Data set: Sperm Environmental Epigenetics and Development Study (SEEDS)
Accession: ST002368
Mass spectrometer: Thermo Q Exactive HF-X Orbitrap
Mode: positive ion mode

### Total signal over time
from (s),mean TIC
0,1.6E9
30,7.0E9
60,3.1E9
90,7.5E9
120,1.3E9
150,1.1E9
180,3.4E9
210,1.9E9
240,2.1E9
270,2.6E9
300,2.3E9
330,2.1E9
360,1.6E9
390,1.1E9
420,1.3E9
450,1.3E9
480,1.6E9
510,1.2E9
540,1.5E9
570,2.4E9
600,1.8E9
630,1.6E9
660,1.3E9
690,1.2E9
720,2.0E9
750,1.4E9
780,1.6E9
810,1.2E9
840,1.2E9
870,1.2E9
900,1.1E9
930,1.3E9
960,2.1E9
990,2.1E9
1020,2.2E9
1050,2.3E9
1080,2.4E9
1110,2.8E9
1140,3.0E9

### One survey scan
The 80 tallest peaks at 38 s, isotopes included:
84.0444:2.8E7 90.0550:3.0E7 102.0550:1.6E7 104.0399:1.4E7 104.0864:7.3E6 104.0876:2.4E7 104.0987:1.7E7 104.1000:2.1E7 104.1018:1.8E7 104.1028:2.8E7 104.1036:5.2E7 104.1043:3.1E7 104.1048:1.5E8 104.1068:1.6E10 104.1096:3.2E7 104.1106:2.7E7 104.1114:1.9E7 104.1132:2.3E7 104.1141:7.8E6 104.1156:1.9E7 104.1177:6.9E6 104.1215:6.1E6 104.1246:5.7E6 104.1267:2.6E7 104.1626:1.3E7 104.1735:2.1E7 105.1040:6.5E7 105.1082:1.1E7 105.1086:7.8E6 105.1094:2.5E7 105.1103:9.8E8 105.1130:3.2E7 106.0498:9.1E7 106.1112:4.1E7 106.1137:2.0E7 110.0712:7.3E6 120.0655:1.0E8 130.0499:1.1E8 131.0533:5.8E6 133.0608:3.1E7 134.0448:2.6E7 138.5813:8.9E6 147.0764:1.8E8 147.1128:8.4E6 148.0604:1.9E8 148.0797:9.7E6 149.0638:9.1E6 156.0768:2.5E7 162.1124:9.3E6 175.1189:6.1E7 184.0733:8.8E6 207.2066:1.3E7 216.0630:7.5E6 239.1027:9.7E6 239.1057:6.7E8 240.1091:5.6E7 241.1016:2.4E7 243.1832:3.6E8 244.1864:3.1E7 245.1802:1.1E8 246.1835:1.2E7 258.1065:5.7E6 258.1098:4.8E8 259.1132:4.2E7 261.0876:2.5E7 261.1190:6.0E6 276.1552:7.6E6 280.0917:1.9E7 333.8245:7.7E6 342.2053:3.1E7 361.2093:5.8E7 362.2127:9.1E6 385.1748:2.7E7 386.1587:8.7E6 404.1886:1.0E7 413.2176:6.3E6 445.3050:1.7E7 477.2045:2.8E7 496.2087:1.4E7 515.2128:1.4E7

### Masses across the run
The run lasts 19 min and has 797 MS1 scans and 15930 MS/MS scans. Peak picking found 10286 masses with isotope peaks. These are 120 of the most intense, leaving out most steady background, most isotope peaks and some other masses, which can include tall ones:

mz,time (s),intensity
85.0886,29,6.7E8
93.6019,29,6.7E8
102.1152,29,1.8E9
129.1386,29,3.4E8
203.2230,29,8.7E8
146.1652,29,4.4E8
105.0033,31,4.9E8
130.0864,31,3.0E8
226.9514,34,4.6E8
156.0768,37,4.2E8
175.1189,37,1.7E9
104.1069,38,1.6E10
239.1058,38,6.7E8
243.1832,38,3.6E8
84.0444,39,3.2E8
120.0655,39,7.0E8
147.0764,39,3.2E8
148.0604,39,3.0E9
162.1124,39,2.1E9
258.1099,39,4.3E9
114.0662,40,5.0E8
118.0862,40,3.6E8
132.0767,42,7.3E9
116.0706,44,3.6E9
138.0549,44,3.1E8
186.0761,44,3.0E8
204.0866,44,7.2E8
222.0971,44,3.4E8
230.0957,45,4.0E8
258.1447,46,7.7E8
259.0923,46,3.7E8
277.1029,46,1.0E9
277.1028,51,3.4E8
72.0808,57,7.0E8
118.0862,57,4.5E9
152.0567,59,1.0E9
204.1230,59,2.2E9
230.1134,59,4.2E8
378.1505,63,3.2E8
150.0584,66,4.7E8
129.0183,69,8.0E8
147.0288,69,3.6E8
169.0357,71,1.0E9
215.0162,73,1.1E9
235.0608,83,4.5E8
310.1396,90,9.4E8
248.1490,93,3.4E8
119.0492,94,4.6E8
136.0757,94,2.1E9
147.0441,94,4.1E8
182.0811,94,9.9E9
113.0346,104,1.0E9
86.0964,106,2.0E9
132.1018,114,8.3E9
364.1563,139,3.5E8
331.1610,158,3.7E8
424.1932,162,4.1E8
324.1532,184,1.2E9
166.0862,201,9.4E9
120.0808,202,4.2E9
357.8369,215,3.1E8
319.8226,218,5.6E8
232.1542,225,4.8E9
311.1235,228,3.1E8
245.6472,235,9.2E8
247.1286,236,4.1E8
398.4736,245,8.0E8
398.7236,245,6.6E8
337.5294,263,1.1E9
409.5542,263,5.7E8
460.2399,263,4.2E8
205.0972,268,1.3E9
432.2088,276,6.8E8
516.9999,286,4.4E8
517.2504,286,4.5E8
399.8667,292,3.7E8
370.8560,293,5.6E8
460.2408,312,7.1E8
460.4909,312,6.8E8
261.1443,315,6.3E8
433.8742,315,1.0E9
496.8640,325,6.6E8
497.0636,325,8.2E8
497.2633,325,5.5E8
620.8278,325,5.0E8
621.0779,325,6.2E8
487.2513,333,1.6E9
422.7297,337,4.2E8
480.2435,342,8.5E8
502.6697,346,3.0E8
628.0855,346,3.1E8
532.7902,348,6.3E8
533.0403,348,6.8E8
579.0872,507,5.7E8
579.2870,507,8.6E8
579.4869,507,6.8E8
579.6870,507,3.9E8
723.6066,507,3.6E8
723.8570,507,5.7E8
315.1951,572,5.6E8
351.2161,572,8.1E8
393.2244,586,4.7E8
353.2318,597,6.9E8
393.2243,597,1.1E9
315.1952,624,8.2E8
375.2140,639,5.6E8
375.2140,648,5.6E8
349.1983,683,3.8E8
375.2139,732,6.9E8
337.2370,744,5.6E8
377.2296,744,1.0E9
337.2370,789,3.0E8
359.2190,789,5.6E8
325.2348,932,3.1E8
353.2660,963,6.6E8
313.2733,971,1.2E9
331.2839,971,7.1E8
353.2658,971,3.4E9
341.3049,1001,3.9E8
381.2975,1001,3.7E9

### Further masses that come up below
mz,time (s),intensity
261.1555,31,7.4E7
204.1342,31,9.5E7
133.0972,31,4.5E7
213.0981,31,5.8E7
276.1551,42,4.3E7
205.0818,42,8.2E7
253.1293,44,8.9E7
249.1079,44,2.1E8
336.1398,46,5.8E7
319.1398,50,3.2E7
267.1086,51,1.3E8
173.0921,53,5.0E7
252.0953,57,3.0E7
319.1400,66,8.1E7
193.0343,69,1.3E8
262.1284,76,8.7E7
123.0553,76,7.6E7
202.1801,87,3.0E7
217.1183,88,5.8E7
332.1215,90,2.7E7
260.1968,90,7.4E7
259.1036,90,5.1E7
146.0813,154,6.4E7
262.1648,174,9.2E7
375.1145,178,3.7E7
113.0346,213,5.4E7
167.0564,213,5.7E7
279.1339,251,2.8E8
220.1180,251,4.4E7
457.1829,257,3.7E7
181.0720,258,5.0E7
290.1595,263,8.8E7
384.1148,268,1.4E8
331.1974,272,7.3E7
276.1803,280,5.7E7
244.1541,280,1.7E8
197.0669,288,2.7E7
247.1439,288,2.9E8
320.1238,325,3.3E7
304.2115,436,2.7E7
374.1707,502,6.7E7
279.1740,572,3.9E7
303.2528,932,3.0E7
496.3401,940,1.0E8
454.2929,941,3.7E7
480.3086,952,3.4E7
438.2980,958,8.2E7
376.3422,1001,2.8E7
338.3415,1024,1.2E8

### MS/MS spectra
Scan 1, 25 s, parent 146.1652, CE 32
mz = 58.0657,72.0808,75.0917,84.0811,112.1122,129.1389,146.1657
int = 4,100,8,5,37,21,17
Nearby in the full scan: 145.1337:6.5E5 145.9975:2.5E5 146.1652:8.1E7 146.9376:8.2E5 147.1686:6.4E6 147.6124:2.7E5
Putatively spermidine (C7H19N3, [M+H]+): NCCCCNCCCN. Belongs to Organic nitrogen compounds / Organonitrogen compounds.
Peak formulas, by exact mass: 146.1657 = C7H20N3+ precursor; 129.1389 = C7H17N2+; 75.0917 = C3H11N2+; 72.0808 = C4H10N+ from *CCCCN; 58.0657 = C3H8N+

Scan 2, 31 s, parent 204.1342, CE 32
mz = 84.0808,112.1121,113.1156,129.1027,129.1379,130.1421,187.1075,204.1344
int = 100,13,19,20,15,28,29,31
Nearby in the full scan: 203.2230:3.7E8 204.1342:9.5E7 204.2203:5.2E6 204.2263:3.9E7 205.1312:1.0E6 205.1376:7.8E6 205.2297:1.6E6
[M+H]+ of C8H17N3O3; probably GK dipeptide, NCCCCC(NC(=O)CN)C(=O)O or a near isomer. Confidence 0.74. Class: Carboxylic acids and derivatives.
Peak formulas, by exact mass: 204.1344 = C8H18N3O3+ precursor; 187.1075 = C8H15N2O3+; 129.1379 = C7H17N2+; 129.1027 = C6H13N2O+; 112.1121 = C7H14N+; 84.0808 = C5H10N+

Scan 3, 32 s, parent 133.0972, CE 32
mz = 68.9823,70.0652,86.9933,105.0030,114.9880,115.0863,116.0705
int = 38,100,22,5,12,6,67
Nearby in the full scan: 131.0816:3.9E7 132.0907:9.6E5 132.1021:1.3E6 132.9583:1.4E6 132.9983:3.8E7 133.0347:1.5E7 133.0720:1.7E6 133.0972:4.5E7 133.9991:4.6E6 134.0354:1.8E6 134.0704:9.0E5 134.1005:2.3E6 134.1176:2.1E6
Likely Ornithine, NCCCC(N)C(=O)O (C5H12N2O2, [M+H]+). Confidence 0.82. The spectrum may be mixed.
Peak formulas, by exact mass: 116.0705 = C5H10NO2+; 115.0863 = C5H11N2O+; 70.0652 = C4H8N+
Chance of each structure for C5H12N2O2 [M+H]+: Ornithine, NCCCC(N)C(=O)O 82%; something else 18%

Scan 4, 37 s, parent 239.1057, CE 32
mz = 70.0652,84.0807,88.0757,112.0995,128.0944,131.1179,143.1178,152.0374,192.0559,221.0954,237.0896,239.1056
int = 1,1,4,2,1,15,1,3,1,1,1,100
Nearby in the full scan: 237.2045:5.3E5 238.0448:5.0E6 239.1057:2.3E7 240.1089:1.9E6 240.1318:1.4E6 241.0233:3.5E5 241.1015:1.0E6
[M+H]+, C8H18N2O4S, O=S(=O)([O-])CCN1CC[NH+](CCO)CC1, 4-(2-Hydroxyethyl)-1-piperazineethanesulfonic acid [level 2]. Belongs to Organoheterocyclic compounds > Diazinanes.
Peak formulas, by exact mass: 239.1056 = C8H19N2O4S+ precursor; 221.0954 = C8H17N2O3S+; 152.0374 = C4H10NO3S+; 143.1178 = C7H15N2O+; 131.1179 = C6H15N2O+; 88.0757 = C4H10NO+; 84.0807 = C5H10N+; 70.0652 = C4H8N+

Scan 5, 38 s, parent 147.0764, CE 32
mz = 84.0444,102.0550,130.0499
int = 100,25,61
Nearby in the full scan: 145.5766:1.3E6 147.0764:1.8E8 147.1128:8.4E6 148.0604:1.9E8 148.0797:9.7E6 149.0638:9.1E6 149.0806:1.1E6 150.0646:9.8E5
[M+H]+, C5H10N2O3, N=C(O)CCC(N)C(=O)O, Glutamine [level 2]. Class: Organic acids and derivatives > Carboxylic acids and derivatives.
Peak formulas, by exact mass: 130.0499 = C5H8NO3+; 102.0550 = C4H8NO2+; 84.0444 = C4H6NO+

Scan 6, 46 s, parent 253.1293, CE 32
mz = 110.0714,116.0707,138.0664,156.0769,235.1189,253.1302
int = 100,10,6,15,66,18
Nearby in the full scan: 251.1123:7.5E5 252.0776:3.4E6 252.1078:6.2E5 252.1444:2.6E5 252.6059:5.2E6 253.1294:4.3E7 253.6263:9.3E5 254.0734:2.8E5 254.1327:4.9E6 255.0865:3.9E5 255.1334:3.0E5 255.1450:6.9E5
Tentatively Histidylproline, NC(Cc1c[nH]cn1)C(=O)N1CCCC1C(=O)O or a related isomer (C11H16N4O3, [M+H]+). Confidence 0.54. Class: Carboxylic acids and derivatives.
Peak formulas, by exact mass: 253.1302 = C11H17N4O3+ precursor; 235.1189 = C11H15N4O2+; 156.0769 = C6H10N3O2+; 138.0664 = C6H8N3O+; 116.0707 = C5H10NO2+; 110.0714 = C5H8N3+

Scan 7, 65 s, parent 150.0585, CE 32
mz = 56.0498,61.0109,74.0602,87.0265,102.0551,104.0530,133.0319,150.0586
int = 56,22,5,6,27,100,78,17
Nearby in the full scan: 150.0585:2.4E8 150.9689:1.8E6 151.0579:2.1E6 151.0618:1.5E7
Putatively Methionine (C5H11NO2S, [M+H]+): CSCCC(N)C(=O)O.
Peak formulas, by exact mass: 150.0586 = C5H12NO2S+ precursor; 133.0319 = C5H9O2S+; 104.0530 = C4H10NS+; 102.0551 = C4H8NO2+; 87.0265 = C4H7S+; 74.0602 = C3H8NO+; 61.0109 = C2H5S+; 56.0498 = C3H6N+

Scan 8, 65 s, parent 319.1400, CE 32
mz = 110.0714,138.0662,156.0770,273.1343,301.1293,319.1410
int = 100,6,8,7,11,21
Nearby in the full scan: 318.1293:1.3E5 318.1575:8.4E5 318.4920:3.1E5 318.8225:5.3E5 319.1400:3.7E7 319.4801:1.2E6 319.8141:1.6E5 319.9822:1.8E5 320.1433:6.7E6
Tentatively histidyltyrosine, NC(Cc1cnc[nH]1)C(=O)NC(Cc1ccc(O)cc1)C(=O)O or a related isomer (C15H18N4O4, [M+H]+). Confidence 0.52. Class: Carboxylic acids and derivatives.
Peak formulas, by exact mass: 319.1410 = C15H19N4O4+ precursor; 301.1293 = C15H17N4O3+; 273.1343 = C14H17N4O2+; 156.0770 = C6H10N3O2+; 138.0662 = C6H8N3O+; 110.0714 = C5H8N3+
Chance of each structure for C15H18N4O4 [M+H]+: histidyltyrosine, NC(Cc1cnc[nH]1)C(=O)NC(Cc1ccc(O)cc1)C(=O)O 35%; something else 65%

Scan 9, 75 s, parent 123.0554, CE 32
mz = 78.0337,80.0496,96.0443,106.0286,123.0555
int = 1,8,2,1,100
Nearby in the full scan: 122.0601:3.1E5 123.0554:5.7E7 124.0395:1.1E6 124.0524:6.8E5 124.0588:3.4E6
Likely Nicotinamide, NC(=O)c1cccnc1 (C6H6N2O, [M+H]+). Confidence 0.90. Class: Pyridines and derivatives.
Peak formulas, by exact mass: 123.0555 = C6H7N2O+ precursor; 106.0286 = C6H4NO+; 96.0443 = C5H6NO+; 80.0496 = C5H6N+; 78.0337 = C5H4N+
Chance of each structure for C6H6N2O [M+H]+: Nicotinamide, NC(=O)c1cccnc1 90%; something else 10%

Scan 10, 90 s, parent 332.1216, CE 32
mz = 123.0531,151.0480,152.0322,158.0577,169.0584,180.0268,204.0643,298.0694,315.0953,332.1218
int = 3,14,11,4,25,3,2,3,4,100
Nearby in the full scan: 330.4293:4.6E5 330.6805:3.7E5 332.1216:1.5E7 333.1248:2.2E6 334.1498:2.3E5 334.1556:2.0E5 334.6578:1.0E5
[M+Na]+ of C14H19N3O5; probably tyrosylglutamine, NC(=O)CCC(NC(=O)C(N)Cc1ccc(O)cc1)C(=O)O or a near isomer. Confidence 0.74. Class: Carboxylic acids and derivatives.
Peak formulas, by exact mass: 332.1218 = C14H19N3NaO5+ precursor; 315.0953 = C14H16N2NaO5+; 180.0268 = C6H7NNaO4+; 169.0584 = C5H10N2NaO3+; 158.0577 = C8H9NNaO+; 152.0322 = C5H7NNaO3+; 151.0480 = C5H8N2NaO2+; 123.0531 = C4H8N2NaO+

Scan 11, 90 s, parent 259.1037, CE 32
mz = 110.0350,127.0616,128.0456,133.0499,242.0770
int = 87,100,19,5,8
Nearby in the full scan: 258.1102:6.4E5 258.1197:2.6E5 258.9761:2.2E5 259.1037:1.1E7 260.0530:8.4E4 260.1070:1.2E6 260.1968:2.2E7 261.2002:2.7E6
Putatively Acadesine (C9H14N4O5, [M+H]+): Nc1c(C(=N)O)ncn1C1OC(CO)C(O)C1O. Compound class: Imidazole ribonucleosides and ribonucleotides.
Peak formulas, by exact mass: 242.0770 = C9H12N3O5+; 133.0499 = C5H9O4+ from *C1OC(CO)C(O)C1O; 128.0456 = C4H6N3O2+; 127.0616 = C4H7N4O+ from *n1cnc(C(=N)O)c1N; 110.0350 = C4H4N3O+

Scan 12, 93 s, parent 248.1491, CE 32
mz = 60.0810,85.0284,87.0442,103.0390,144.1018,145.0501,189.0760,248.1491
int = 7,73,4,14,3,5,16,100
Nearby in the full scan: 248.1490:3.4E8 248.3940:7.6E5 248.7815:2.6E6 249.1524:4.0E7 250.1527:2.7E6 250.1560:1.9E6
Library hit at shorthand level: CAR 4:0;O | C11H21NO5 | [M+H]+. Compound class: acylcarnitine.
Peak formulas, by exact mass: 248.1491 = C11H22NO5+ precursor; 189.0760 = C8H13O5+; 144.1018 = C7H14NO2+; 103.0390 = C4H7O3+; 85.0284 = C4H5O2+; 60.0810 = C3H10N+

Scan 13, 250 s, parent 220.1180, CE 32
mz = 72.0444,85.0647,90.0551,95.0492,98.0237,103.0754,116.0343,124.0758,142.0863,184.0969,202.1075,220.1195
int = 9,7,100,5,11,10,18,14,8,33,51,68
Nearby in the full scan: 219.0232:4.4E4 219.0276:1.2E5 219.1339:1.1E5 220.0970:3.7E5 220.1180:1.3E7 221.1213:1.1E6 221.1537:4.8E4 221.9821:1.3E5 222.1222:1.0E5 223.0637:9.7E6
[M+H]+, C9H17NO5, CC(C)(CO)C(O)C(=O)NCCC(=O)O, pantothenic acid [level 2].
Peak formulas, by exact mass: 220.1195 = C9H18NO5+ precursor; 202.1075 = C9H16NO4+; 184.0969 = C9H14NO3+; 142.0863 = C7H12NO2+; 124.0758 = C7H10NO+; 116.0343 = C4H6NO3+ from *C(=O)NCCC(=O)O; 103.0754 = C5H11O2+ from *C(O)C(C)(C)CO; 98.0237 = C4H4NO2+; 95.0492 = C6H7O+; 90.0551 = C3H8NO2+; 85.0647 = C5H9O+; 72.0444 = C3H6NO+

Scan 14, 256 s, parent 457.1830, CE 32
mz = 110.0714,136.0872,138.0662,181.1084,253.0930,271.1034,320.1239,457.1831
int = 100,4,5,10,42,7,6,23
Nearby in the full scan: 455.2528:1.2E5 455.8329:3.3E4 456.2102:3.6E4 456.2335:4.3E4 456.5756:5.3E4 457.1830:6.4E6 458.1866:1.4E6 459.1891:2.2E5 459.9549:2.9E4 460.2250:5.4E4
[M+H]+ of C21H24N6O6; probably NC(Cc1cnc[nH]1)C(=O)NC(CC(=O)O)C(=O)NC(Cc1c[nH]c2ccccc12)C(=O)O or a near isomer. Confidence 0.74. Class: Polypeptides.
Peak formulas, by exact mass: 457.1831 = C21H25N6O6+ precursor; 320.1239 = C15H18N3O5+; 271.1034 = C10H15N4O5+; 253.0930 = C10H13N4O4+; 181.1084 = C8H13N4O+; 138.0662 = C6H8N3O+; 136.0872 = C7H10N3+; 110.0714 = C5H8N3+

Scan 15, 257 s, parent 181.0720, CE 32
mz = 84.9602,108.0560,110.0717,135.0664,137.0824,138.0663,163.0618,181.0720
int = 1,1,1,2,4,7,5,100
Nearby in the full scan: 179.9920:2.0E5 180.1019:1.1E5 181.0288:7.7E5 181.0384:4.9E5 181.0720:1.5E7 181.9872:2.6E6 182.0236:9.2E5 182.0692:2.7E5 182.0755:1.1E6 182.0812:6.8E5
[M+H]+ of Theobromine (C7H8N4O2); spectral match. Cn1cnc2c1c(=O)[nH]c(=O)n2C. (Organoheterocyclic compounds / Imidazopyrimidines).
Peak formulas, by exact mass: 181.0720 = C7H9N4O2+ precursor; 163.0618 = C7H7N4O+; 138.0663 = C6H8N3O+; 137.0824 = C6H9N4+; 135.0664 = C6H7N4+; 110.0717 = C5H8N3+; 108.0560 = C5H6N3+

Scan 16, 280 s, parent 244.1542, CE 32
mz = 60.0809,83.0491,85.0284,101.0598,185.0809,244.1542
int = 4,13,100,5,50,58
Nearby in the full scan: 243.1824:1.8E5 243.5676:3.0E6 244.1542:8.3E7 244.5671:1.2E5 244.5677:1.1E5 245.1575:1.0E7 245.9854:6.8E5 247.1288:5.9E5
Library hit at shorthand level: CAR 5:1 | C12H22NO4 | [M]+. Class: acylcarnitine.
Peak formulas, by exact mass: 244.1542 = C12H22NO4+ precursor; 185.0809 = C9H13O4+; 101.0598 = C5H9O2+; 85.0284 = C4H5O2+; 83.0491 = C5H7O+; 60.0809 = C3H10N+

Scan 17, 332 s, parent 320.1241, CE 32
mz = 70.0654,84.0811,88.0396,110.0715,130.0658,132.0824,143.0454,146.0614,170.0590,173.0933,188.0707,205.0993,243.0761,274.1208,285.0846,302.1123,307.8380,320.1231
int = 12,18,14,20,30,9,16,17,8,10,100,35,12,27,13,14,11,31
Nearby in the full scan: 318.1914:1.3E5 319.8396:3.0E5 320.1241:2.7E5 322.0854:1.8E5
[M+H]+ of C15H17N3O5; probably aspartyltryptophan, NC(CC(=O)O)C(=O)NC(Cc1c[nH]c2ccccc12)C(=O)O or a near isomer. Confidence 0.70. Class: Carboxylic acids and derivatives. The spectrum may be mixed.
Peak formulas, by exact mass: 320.1231 = C15H18N3O5+ precursor; 243.0761 = C13H11N2O3+; 188.0707 = C11H10NO2+; 143.0454 = C5H7N2O3+; 130.0658 = C9H8N+; 110.0715 = C5H8N3+; 88.0396 = C3H6NO2+; 84.0811 = C5H10N+; 70.0654 = C4H8N+

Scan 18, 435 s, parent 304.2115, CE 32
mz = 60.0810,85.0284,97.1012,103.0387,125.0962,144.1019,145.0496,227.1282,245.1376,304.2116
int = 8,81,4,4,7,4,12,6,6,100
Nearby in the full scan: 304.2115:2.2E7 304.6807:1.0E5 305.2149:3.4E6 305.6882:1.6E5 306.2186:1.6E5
Level 3: CAR 8:0;O | C15H29NO5 | [M+H]+.
Peak formulas, by exact mass: 304.2116 = C15H30NO5+ precursor; 245.1376 = C12H21O5+; 227.1282 = C12H19O4+; 145.0496 = C6H9O4+; 144.1019 = C7H14NO2+; 125.0962 = C8H13O+; 103.0387 = C4H7O3+; 97.1012 = C7H13+; 85.0284 = C4H5O2+; 60.0810 = C3H10N+

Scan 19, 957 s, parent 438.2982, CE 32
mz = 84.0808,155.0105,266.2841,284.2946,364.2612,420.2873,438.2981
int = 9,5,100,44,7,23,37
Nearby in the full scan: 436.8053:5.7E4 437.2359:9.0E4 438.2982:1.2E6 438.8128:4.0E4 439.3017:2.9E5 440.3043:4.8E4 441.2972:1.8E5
LPE O-16:1, C21H44NO6P, [M+H]+ (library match). Compound class: ether lysophosphatidylethanolamine.
Peak formulas, by exact mass: 438.2981 = C21H45NO6P+ precursor; 420.2873 = C21H43NO5P+; 364.2612 = C18H39NO4P+; 284.2946 = C18H38NO+; 266.2841 = C18H36N+; 155.0105 = C3H8O5P+; 84.0808 = C5H10N+

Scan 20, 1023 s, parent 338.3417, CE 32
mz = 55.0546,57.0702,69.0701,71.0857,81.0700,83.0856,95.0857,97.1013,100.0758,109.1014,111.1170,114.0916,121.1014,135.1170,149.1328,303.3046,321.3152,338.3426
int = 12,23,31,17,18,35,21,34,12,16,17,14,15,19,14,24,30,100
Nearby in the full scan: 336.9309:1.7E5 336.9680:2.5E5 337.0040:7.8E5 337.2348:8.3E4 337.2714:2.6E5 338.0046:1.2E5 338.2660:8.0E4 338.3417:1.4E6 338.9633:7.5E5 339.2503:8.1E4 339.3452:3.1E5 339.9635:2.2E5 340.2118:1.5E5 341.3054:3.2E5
Lipid FA 22:1 amide (C22H43NO, [M+H]+), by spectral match. Class: fatty acid amide.
Peak formulas, by exact mass: 338.3426 = C22H44NO+ precursor; 321.3152 = C22H41O+; 303.3046 = C22H39+; 149.1328 = C11H17+; 135.1170 = C10H15+; 121.1014 = C9H13+; 114.0916 = C6H12NO+; 111.1170 = C8H15+; 109.1014 = C8H13+; 100.0758 = C5H10NO+; 97.1013 = C7H13+; 95.0857 = C7H11+; 83.0856 = C6H11+; 81.0700 = C6H9+; 71.0857 = C5H11+; 69.0701 = C5H9+; 57.0702 = C4H9+; 55.0546 = C4H7+

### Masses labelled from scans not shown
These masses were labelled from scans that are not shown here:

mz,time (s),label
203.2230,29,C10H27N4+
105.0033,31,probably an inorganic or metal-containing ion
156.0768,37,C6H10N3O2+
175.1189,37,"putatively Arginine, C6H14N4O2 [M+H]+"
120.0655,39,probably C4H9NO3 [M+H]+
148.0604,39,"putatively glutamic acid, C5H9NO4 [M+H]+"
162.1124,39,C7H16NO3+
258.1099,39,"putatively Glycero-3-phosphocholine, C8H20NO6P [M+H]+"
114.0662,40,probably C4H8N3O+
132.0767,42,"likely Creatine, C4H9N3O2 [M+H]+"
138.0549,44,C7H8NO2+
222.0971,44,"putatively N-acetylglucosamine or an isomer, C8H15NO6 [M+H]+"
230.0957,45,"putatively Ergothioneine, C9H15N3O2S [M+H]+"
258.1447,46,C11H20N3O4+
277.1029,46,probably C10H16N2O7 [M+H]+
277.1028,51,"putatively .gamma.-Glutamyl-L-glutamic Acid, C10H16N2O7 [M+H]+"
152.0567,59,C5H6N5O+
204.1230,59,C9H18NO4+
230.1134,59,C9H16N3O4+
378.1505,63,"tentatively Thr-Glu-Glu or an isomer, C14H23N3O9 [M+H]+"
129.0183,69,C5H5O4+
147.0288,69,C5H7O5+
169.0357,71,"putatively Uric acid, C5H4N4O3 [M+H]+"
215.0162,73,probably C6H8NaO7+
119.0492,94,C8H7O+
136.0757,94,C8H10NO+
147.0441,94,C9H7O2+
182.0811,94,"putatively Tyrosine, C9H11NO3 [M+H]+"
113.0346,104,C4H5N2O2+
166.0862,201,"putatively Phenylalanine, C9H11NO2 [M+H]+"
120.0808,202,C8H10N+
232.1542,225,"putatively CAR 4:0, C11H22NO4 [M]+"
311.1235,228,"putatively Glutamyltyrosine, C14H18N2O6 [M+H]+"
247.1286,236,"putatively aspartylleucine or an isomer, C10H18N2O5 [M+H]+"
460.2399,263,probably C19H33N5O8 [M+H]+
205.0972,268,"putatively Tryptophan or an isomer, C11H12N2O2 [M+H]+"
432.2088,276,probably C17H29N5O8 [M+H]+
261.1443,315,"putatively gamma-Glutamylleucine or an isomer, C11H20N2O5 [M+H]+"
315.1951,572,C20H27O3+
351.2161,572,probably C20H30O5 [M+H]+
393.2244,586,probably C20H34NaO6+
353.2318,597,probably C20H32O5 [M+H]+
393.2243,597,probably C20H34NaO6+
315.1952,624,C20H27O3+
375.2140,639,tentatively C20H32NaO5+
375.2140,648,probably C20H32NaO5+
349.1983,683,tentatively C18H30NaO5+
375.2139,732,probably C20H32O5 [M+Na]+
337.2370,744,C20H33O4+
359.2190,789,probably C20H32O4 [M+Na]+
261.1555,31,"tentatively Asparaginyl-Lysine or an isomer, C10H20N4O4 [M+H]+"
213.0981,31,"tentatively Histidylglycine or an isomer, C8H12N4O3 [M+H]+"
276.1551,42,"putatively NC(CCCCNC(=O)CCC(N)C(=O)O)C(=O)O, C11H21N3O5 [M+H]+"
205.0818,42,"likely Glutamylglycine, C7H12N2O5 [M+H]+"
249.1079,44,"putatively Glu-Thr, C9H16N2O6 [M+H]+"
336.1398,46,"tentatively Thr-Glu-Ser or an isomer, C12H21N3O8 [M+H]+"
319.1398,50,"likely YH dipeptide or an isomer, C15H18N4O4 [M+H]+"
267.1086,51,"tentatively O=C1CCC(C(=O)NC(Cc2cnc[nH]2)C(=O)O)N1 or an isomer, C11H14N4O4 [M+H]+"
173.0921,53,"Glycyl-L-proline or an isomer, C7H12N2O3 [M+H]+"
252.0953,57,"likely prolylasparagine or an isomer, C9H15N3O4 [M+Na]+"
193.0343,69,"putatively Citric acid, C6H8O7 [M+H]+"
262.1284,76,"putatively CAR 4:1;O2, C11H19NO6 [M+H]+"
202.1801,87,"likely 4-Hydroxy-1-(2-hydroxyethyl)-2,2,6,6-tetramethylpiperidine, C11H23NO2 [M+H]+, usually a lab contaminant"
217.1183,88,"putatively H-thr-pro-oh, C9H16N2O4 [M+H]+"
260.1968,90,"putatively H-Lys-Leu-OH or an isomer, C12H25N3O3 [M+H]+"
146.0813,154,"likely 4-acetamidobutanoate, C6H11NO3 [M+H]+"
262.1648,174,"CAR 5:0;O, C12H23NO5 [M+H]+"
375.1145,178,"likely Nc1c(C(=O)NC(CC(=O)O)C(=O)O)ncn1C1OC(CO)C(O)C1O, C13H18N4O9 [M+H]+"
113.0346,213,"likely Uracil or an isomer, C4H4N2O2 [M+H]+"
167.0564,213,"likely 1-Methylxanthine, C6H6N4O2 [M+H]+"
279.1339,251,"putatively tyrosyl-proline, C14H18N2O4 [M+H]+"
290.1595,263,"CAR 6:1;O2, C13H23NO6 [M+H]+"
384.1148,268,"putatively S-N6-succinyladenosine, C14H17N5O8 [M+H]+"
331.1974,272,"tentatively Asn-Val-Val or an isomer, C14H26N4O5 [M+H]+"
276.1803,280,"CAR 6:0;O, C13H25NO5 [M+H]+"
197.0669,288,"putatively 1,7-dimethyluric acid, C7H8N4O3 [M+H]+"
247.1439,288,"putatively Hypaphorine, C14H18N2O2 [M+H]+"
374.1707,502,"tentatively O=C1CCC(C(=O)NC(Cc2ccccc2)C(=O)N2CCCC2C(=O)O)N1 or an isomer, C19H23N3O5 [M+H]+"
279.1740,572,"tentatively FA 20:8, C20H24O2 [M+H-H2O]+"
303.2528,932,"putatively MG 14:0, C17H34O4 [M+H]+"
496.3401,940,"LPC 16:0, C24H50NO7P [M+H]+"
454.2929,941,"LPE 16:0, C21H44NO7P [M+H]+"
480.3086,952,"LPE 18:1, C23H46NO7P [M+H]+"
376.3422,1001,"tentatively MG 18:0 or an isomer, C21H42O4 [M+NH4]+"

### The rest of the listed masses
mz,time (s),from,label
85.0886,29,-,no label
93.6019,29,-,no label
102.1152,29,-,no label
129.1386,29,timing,probably [M+H-NH3]+ of the molecule that gives 146.1652 (putatively spermidine)
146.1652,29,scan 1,"putatively spermidine, C7H19N3 [M+H]+"
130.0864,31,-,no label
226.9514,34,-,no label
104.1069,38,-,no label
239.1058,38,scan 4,"putatively 4-(2-Hydroxyethyl)-1-piperazineethanesulfonic acid, C8H18N2O4S [M+H]+, usually a lab contaminant"
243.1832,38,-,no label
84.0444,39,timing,probably an in-source fragment of the molecule that gives 147.0764 (putatively Glutamine)
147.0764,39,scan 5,"putatively Glutamine, C5H10N2O3 [M+H]+"
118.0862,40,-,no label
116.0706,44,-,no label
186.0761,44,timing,probably [M+H-2H2O]+ of the molecule that gives 222.0971 (putatively N-acetylglucosamine or an isomer)
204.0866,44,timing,probably [M+H-H2O]+ of the molecule that gives 222.0971 (putatively N-acetylglucosamine or an isomer)
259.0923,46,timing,probably [M+H-H2O]+ of the molecule that gives 277.1029 (C10H16N2O7)
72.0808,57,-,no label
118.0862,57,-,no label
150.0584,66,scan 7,"putatively Methionine, C5H11NO2S [M+H]+"
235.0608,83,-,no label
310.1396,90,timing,probably [M+H]+ of the molecule that gives 332.1215 (likely tyrosylglutamine or an isomer)
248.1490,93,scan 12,"putatively CAR 4:0;O, C11H21NO5 [M+H]+"
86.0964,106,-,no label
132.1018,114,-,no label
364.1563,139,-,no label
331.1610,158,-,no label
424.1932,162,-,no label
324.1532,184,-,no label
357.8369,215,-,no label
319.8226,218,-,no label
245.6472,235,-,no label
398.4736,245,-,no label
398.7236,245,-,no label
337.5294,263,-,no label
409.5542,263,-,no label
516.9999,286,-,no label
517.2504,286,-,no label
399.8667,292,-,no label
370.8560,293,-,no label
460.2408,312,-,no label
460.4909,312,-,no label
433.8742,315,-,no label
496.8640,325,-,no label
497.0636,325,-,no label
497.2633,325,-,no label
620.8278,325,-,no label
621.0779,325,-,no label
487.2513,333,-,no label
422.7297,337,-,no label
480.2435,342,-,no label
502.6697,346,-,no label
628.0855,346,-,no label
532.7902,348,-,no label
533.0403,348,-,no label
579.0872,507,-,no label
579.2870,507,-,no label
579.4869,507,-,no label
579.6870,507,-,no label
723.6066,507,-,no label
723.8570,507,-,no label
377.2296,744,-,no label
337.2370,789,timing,probably [M+H]+ of the molecule that gives 359.2190 (C20H32O4)
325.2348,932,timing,probably [M+Na]+ of the molecule that gives 303.2528 (putatively MG 14:0)
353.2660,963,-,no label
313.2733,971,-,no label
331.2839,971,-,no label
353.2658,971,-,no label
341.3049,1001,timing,probably [M+H-H2O]+ of the molecule that gives 376.3422 (tentatively MG 18:0 or an isomer)
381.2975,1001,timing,probably [M+Na]+ of the molecule that gives 376.3422 (tentatively MG 18:0 or an isomer)
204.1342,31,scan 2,"likely GK dipeptide or an isomer, C8H17N3O3 [M+H]+"
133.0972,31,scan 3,"likely Ornithine, C5H12N2O2 [M+H]+ (the spectrum may be mixed)"
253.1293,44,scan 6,"tentatively Histidylproline or an isomer, C11H16N4O3 [M+H]+"
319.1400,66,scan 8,"tentatively histidyltyrosine or an isomer, C15H18N4O4 [M+H]+"
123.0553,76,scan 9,"likely Nicotinamide, C6H6N2O [M+H]+"
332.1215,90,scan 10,"likely tyrosylglutamine or an isomer, C14H19N3O5 [M+Na]+"
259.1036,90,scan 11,"putatively Acadesine, C9H14N4O5 [M+H]+"
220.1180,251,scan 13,"putatively pantothenic acid, C9H17NO5 [M+H]+"
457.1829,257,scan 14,"likely NC(Cc1cnc[nH]1)C(=O)NC(CC(=O)O)C(=O)NC(Cc1c[nH]c2ccccc12)C(=O)O or an isomer, C21H24N6O6 [M+H]+"
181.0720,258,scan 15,"putatively Theobromine, C7H8N4O2 [M+H]+"
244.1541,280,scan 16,"putatively CAR 5:1, C12H22NO4 [M]+"
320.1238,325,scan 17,"likely aspartyltryptophan or an isomer, C15H17N3O5 [M+H]+ (the spectrum may be mixed)"
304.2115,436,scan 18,"CAR 8:0;O, C15H29NO5 [M+H]+"
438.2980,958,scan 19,"putatively LPE O-16:1, C21H44NO6P [M+H]+"
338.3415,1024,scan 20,"putatively FA 22:1 amide, C22H43NO [M+H]+, usually a lab contaminant"

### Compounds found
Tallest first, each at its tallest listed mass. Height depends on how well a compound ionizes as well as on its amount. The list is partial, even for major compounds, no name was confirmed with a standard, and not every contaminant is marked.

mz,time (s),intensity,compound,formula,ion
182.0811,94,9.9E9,putatively Tyrosine,C9H11NO3,[M+H]+
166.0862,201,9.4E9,putatively Phenylalanine,C9H11NO2,[M+H]+
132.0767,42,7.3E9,likely Creatine,C4H9N3O2,[M+H]+
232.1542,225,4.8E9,putatively CAR 4:0,C11H22NO4,[M]+
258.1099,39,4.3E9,putatively Glycero-3-phosphocholine,C8H20NO6P,[M+H]+
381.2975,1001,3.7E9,tentatively MG 18:0 or an isomer,C21H42O4,probably [M+Na]+
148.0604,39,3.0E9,putatively glutamic acid,C5H9NO4,[M+H]+
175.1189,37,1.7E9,putatively Arginine,C6H14N4O2,[M+H]+
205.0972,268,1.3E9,putatively Tryptophan or an isomer,C11H12N2O2,[M+H]+
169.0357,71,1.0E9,putatively Uric acid,C5H4N4O3,[M+H]+
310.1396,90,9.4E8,likely tyrosylglutamine or an isomer,C14H19N3O5,probably [M+H]+
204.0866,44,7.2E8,putatively N-acetylglucosamine or an isomer,C8H15NO6,probably [M+H-H2O]+
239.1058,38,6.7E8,"putatively 4-(2-Hydroxyethyl)-1-piperazineethanesulfonic acid, usually a lab contaminant",C8H18N2O4S,[M+H]+
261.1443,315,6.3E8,putatively gamma-Glutamylleucine or an isomer,C11H20N2O5,[M+H]+
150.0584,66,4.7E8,putatively Methionine,C5H11NO2S,[M+H]+
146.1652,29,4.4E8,putatively spermidine,C7H19N3,[M+H]+
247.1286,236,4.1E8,putatively aspartylleucine or an isomer,C10H18N2O5,[M+H]+
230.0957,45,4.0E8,putatively Ergothioneine,C9H15N3O2S,[M+H]+
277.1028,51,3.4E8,putatively .gamma.-Glutamyl-L-glutamic Acid,C10H16N2O7,[M+H]+
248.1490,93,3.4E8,putatively CAR 4:0;O,C11H21NO5,[M+H]+
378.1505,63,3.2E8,tentatively Thr-Glu-Glu or an isomer,C14H23N3O9,[M+H]+
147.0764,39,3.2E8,putatively Glutamine,C5H10N2O3,[M+H]+
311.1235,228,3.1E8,putatively Glutamyltyrosine,C14H18N2O6,[M+H]+
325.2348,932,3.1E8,putatively MG 14:0,C17H34O4,probably [M+Na]+
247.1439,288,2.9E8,putatively Hypaphorine,C14H18N2O2,[M+H]+
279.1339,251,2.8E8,putatively tyrosyl-proline,C14H18N2O4,[M+H]+
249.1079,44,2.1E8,putatively Glu-Thr,C9H16N2O6,[M+H]+
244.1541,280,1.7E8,putatively CAR 5:1,C12H22NO4,[M]+
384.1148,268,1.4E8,putatively S-N6-succinyladenosine,C14H17N5O8,[M+H]+
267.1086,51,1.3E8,tentatively O=C1CCC(C(=O)NC(Cc2cnc[nH]2)C(=O)O)N1 or an isomer,C11H14N4O4,[M+H]+
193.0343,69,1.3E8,putatively Citric acid,C6H8O7,[M+H]+
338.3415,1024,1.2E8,"putatively FA 22:1 amide, usually a lab contaminant",C22H43NO,[M+H]+
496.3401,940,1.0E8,LPC 16:0,C24H50NO7P,[M+H]+
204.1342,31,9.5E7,likely GK dipeptide or an isomer,C8H17N3O3,[M+H]+
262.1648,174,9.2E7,CAR 5:0;O,C12H23NO5,[M+H]+
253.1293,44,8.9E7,tentatively Histidylproline or an isomer,C11H16N4O3,[M+H]+
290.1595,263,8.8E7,CAR 6:1;O2,C13H23NO6,[M+H]+
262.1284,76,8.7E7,putatively CAR 4:1;O2,C11H19NO6,[M+H]+
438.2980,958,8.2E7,putatively LPE O-16:1,C21H44NO6P,[M+H]+
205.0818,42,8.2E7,likely Glutamylglycine,C7H12N2O5,[M+H]+
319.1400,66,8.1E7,tentatively histidyltyrosine or an isomer,C15H18N4O4,[M+H]+
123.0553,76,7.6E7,likely Nicotinamide,C6H6N2O,[M+H]+
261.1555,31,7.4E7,tentatively Asparaginyl-Lysine or an isomer,C10H20N4O4,[M+H]+
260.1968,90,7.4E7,putatively H-Lys-Leu-OH or an isomer,C12H25N3O3,[M+H]+
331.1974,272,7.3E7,tentatively Asn-Val-Val or an isomer,C14H26N4O5,[M+H]+
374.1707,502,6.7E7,tentatively O=C1CCC(C(=O)NC(Cc2ccccc2)C(=O)N2CCCC2C(=O)O)N1 or an isomer,C19H23N3O5,[M+H]+
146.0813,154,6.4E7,likely 4-acetamidobutanoate,C6H11NO3,[M+H]+
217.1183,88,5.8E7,putatively H-thr-pro-oh,C9H16N2O4,[M+H]+
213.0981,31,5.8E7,tentatively Histidylglycine or an isomer,C8H12N4O3,[M+H]+
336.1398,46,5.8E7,tentatively Thr-Glu-Ser or an isomer,C12H21N3O8,[M+H]+
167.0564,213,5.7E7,likely 1-Methylxanthine,C6H6N4O2,[M+H]+
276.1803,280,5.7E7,CAR 6:0;O,C13H25NO5,[M+H]+
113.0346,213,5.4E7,likely Uracil or an isomer,C4H4N2O2,[M+H]+
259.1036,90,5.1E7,putatively Acadesine,C9H14N4O5,[M+H]+
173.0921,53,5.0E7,Glycyl-L-proline or an isomer,C7H12N2O3,[M+H]+
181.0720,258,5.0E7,putatively Theobromine,C7H8N4O2,[M+H]+
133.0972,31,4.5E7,likely Ornithine (the spectrum may be mixed),C5H12N2O2,[M+H]+
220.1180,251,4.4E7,putatively pantothenic acid,C9H17NO5,[M+H]+
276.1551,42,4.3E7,putatively NC(CCCCNC(=O)CCC(N)C(=O)O)C(=O)O,C11H21N3O5,[M+H]+
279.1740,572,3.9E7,tentatively FA 20:8,C20H24O2,[M+H-H2O]+
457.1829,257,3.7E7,likely NC(Cc1cnc[nH]1)C(=O)NC(CC(=O)O)C(=O)NC(Cc1c[nH]c2ccccc12)C(=O)O or an isomer,C21H24N6O6,[M+H]+
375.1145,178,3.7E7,likely Nc1c(C(=O)NC(CC(=O)O)C(=O)O)ncn1C1OC(CO)C(O)C1O,C13H18N4O9,[M+H]+
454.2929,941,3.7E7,LPE 16:0,C21H44NO7P,[M+H]+
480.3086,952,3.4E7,LPE 18:1,C23H46NO7P,[M+H]+
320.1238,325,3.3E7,likely aspartyltryptophan or an isomer (the spectrum may be mixed),C15H17N3O5,[M+H]+
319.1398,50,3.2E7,likely YH dipeptide or an isomer,C15H18N4O4,[M+H]+
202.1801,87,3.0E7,"likely 4-Hydroxy-1-(2-hydroxyethyl)-2,2,6,6-tetramethylpiperidine, usually a lab contaminant",C11H23NO2,[M+H]+
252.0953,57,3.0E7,likely prolylasparagine or an isomer,C9H15N3O4,[M+Na]+
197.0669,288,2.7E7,"putatively 1,7-dimethyluric acid",C7H8N4O3,[M+H]+
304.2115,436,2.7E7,CAR 8:0;O,C15H29NO5,[M+H]+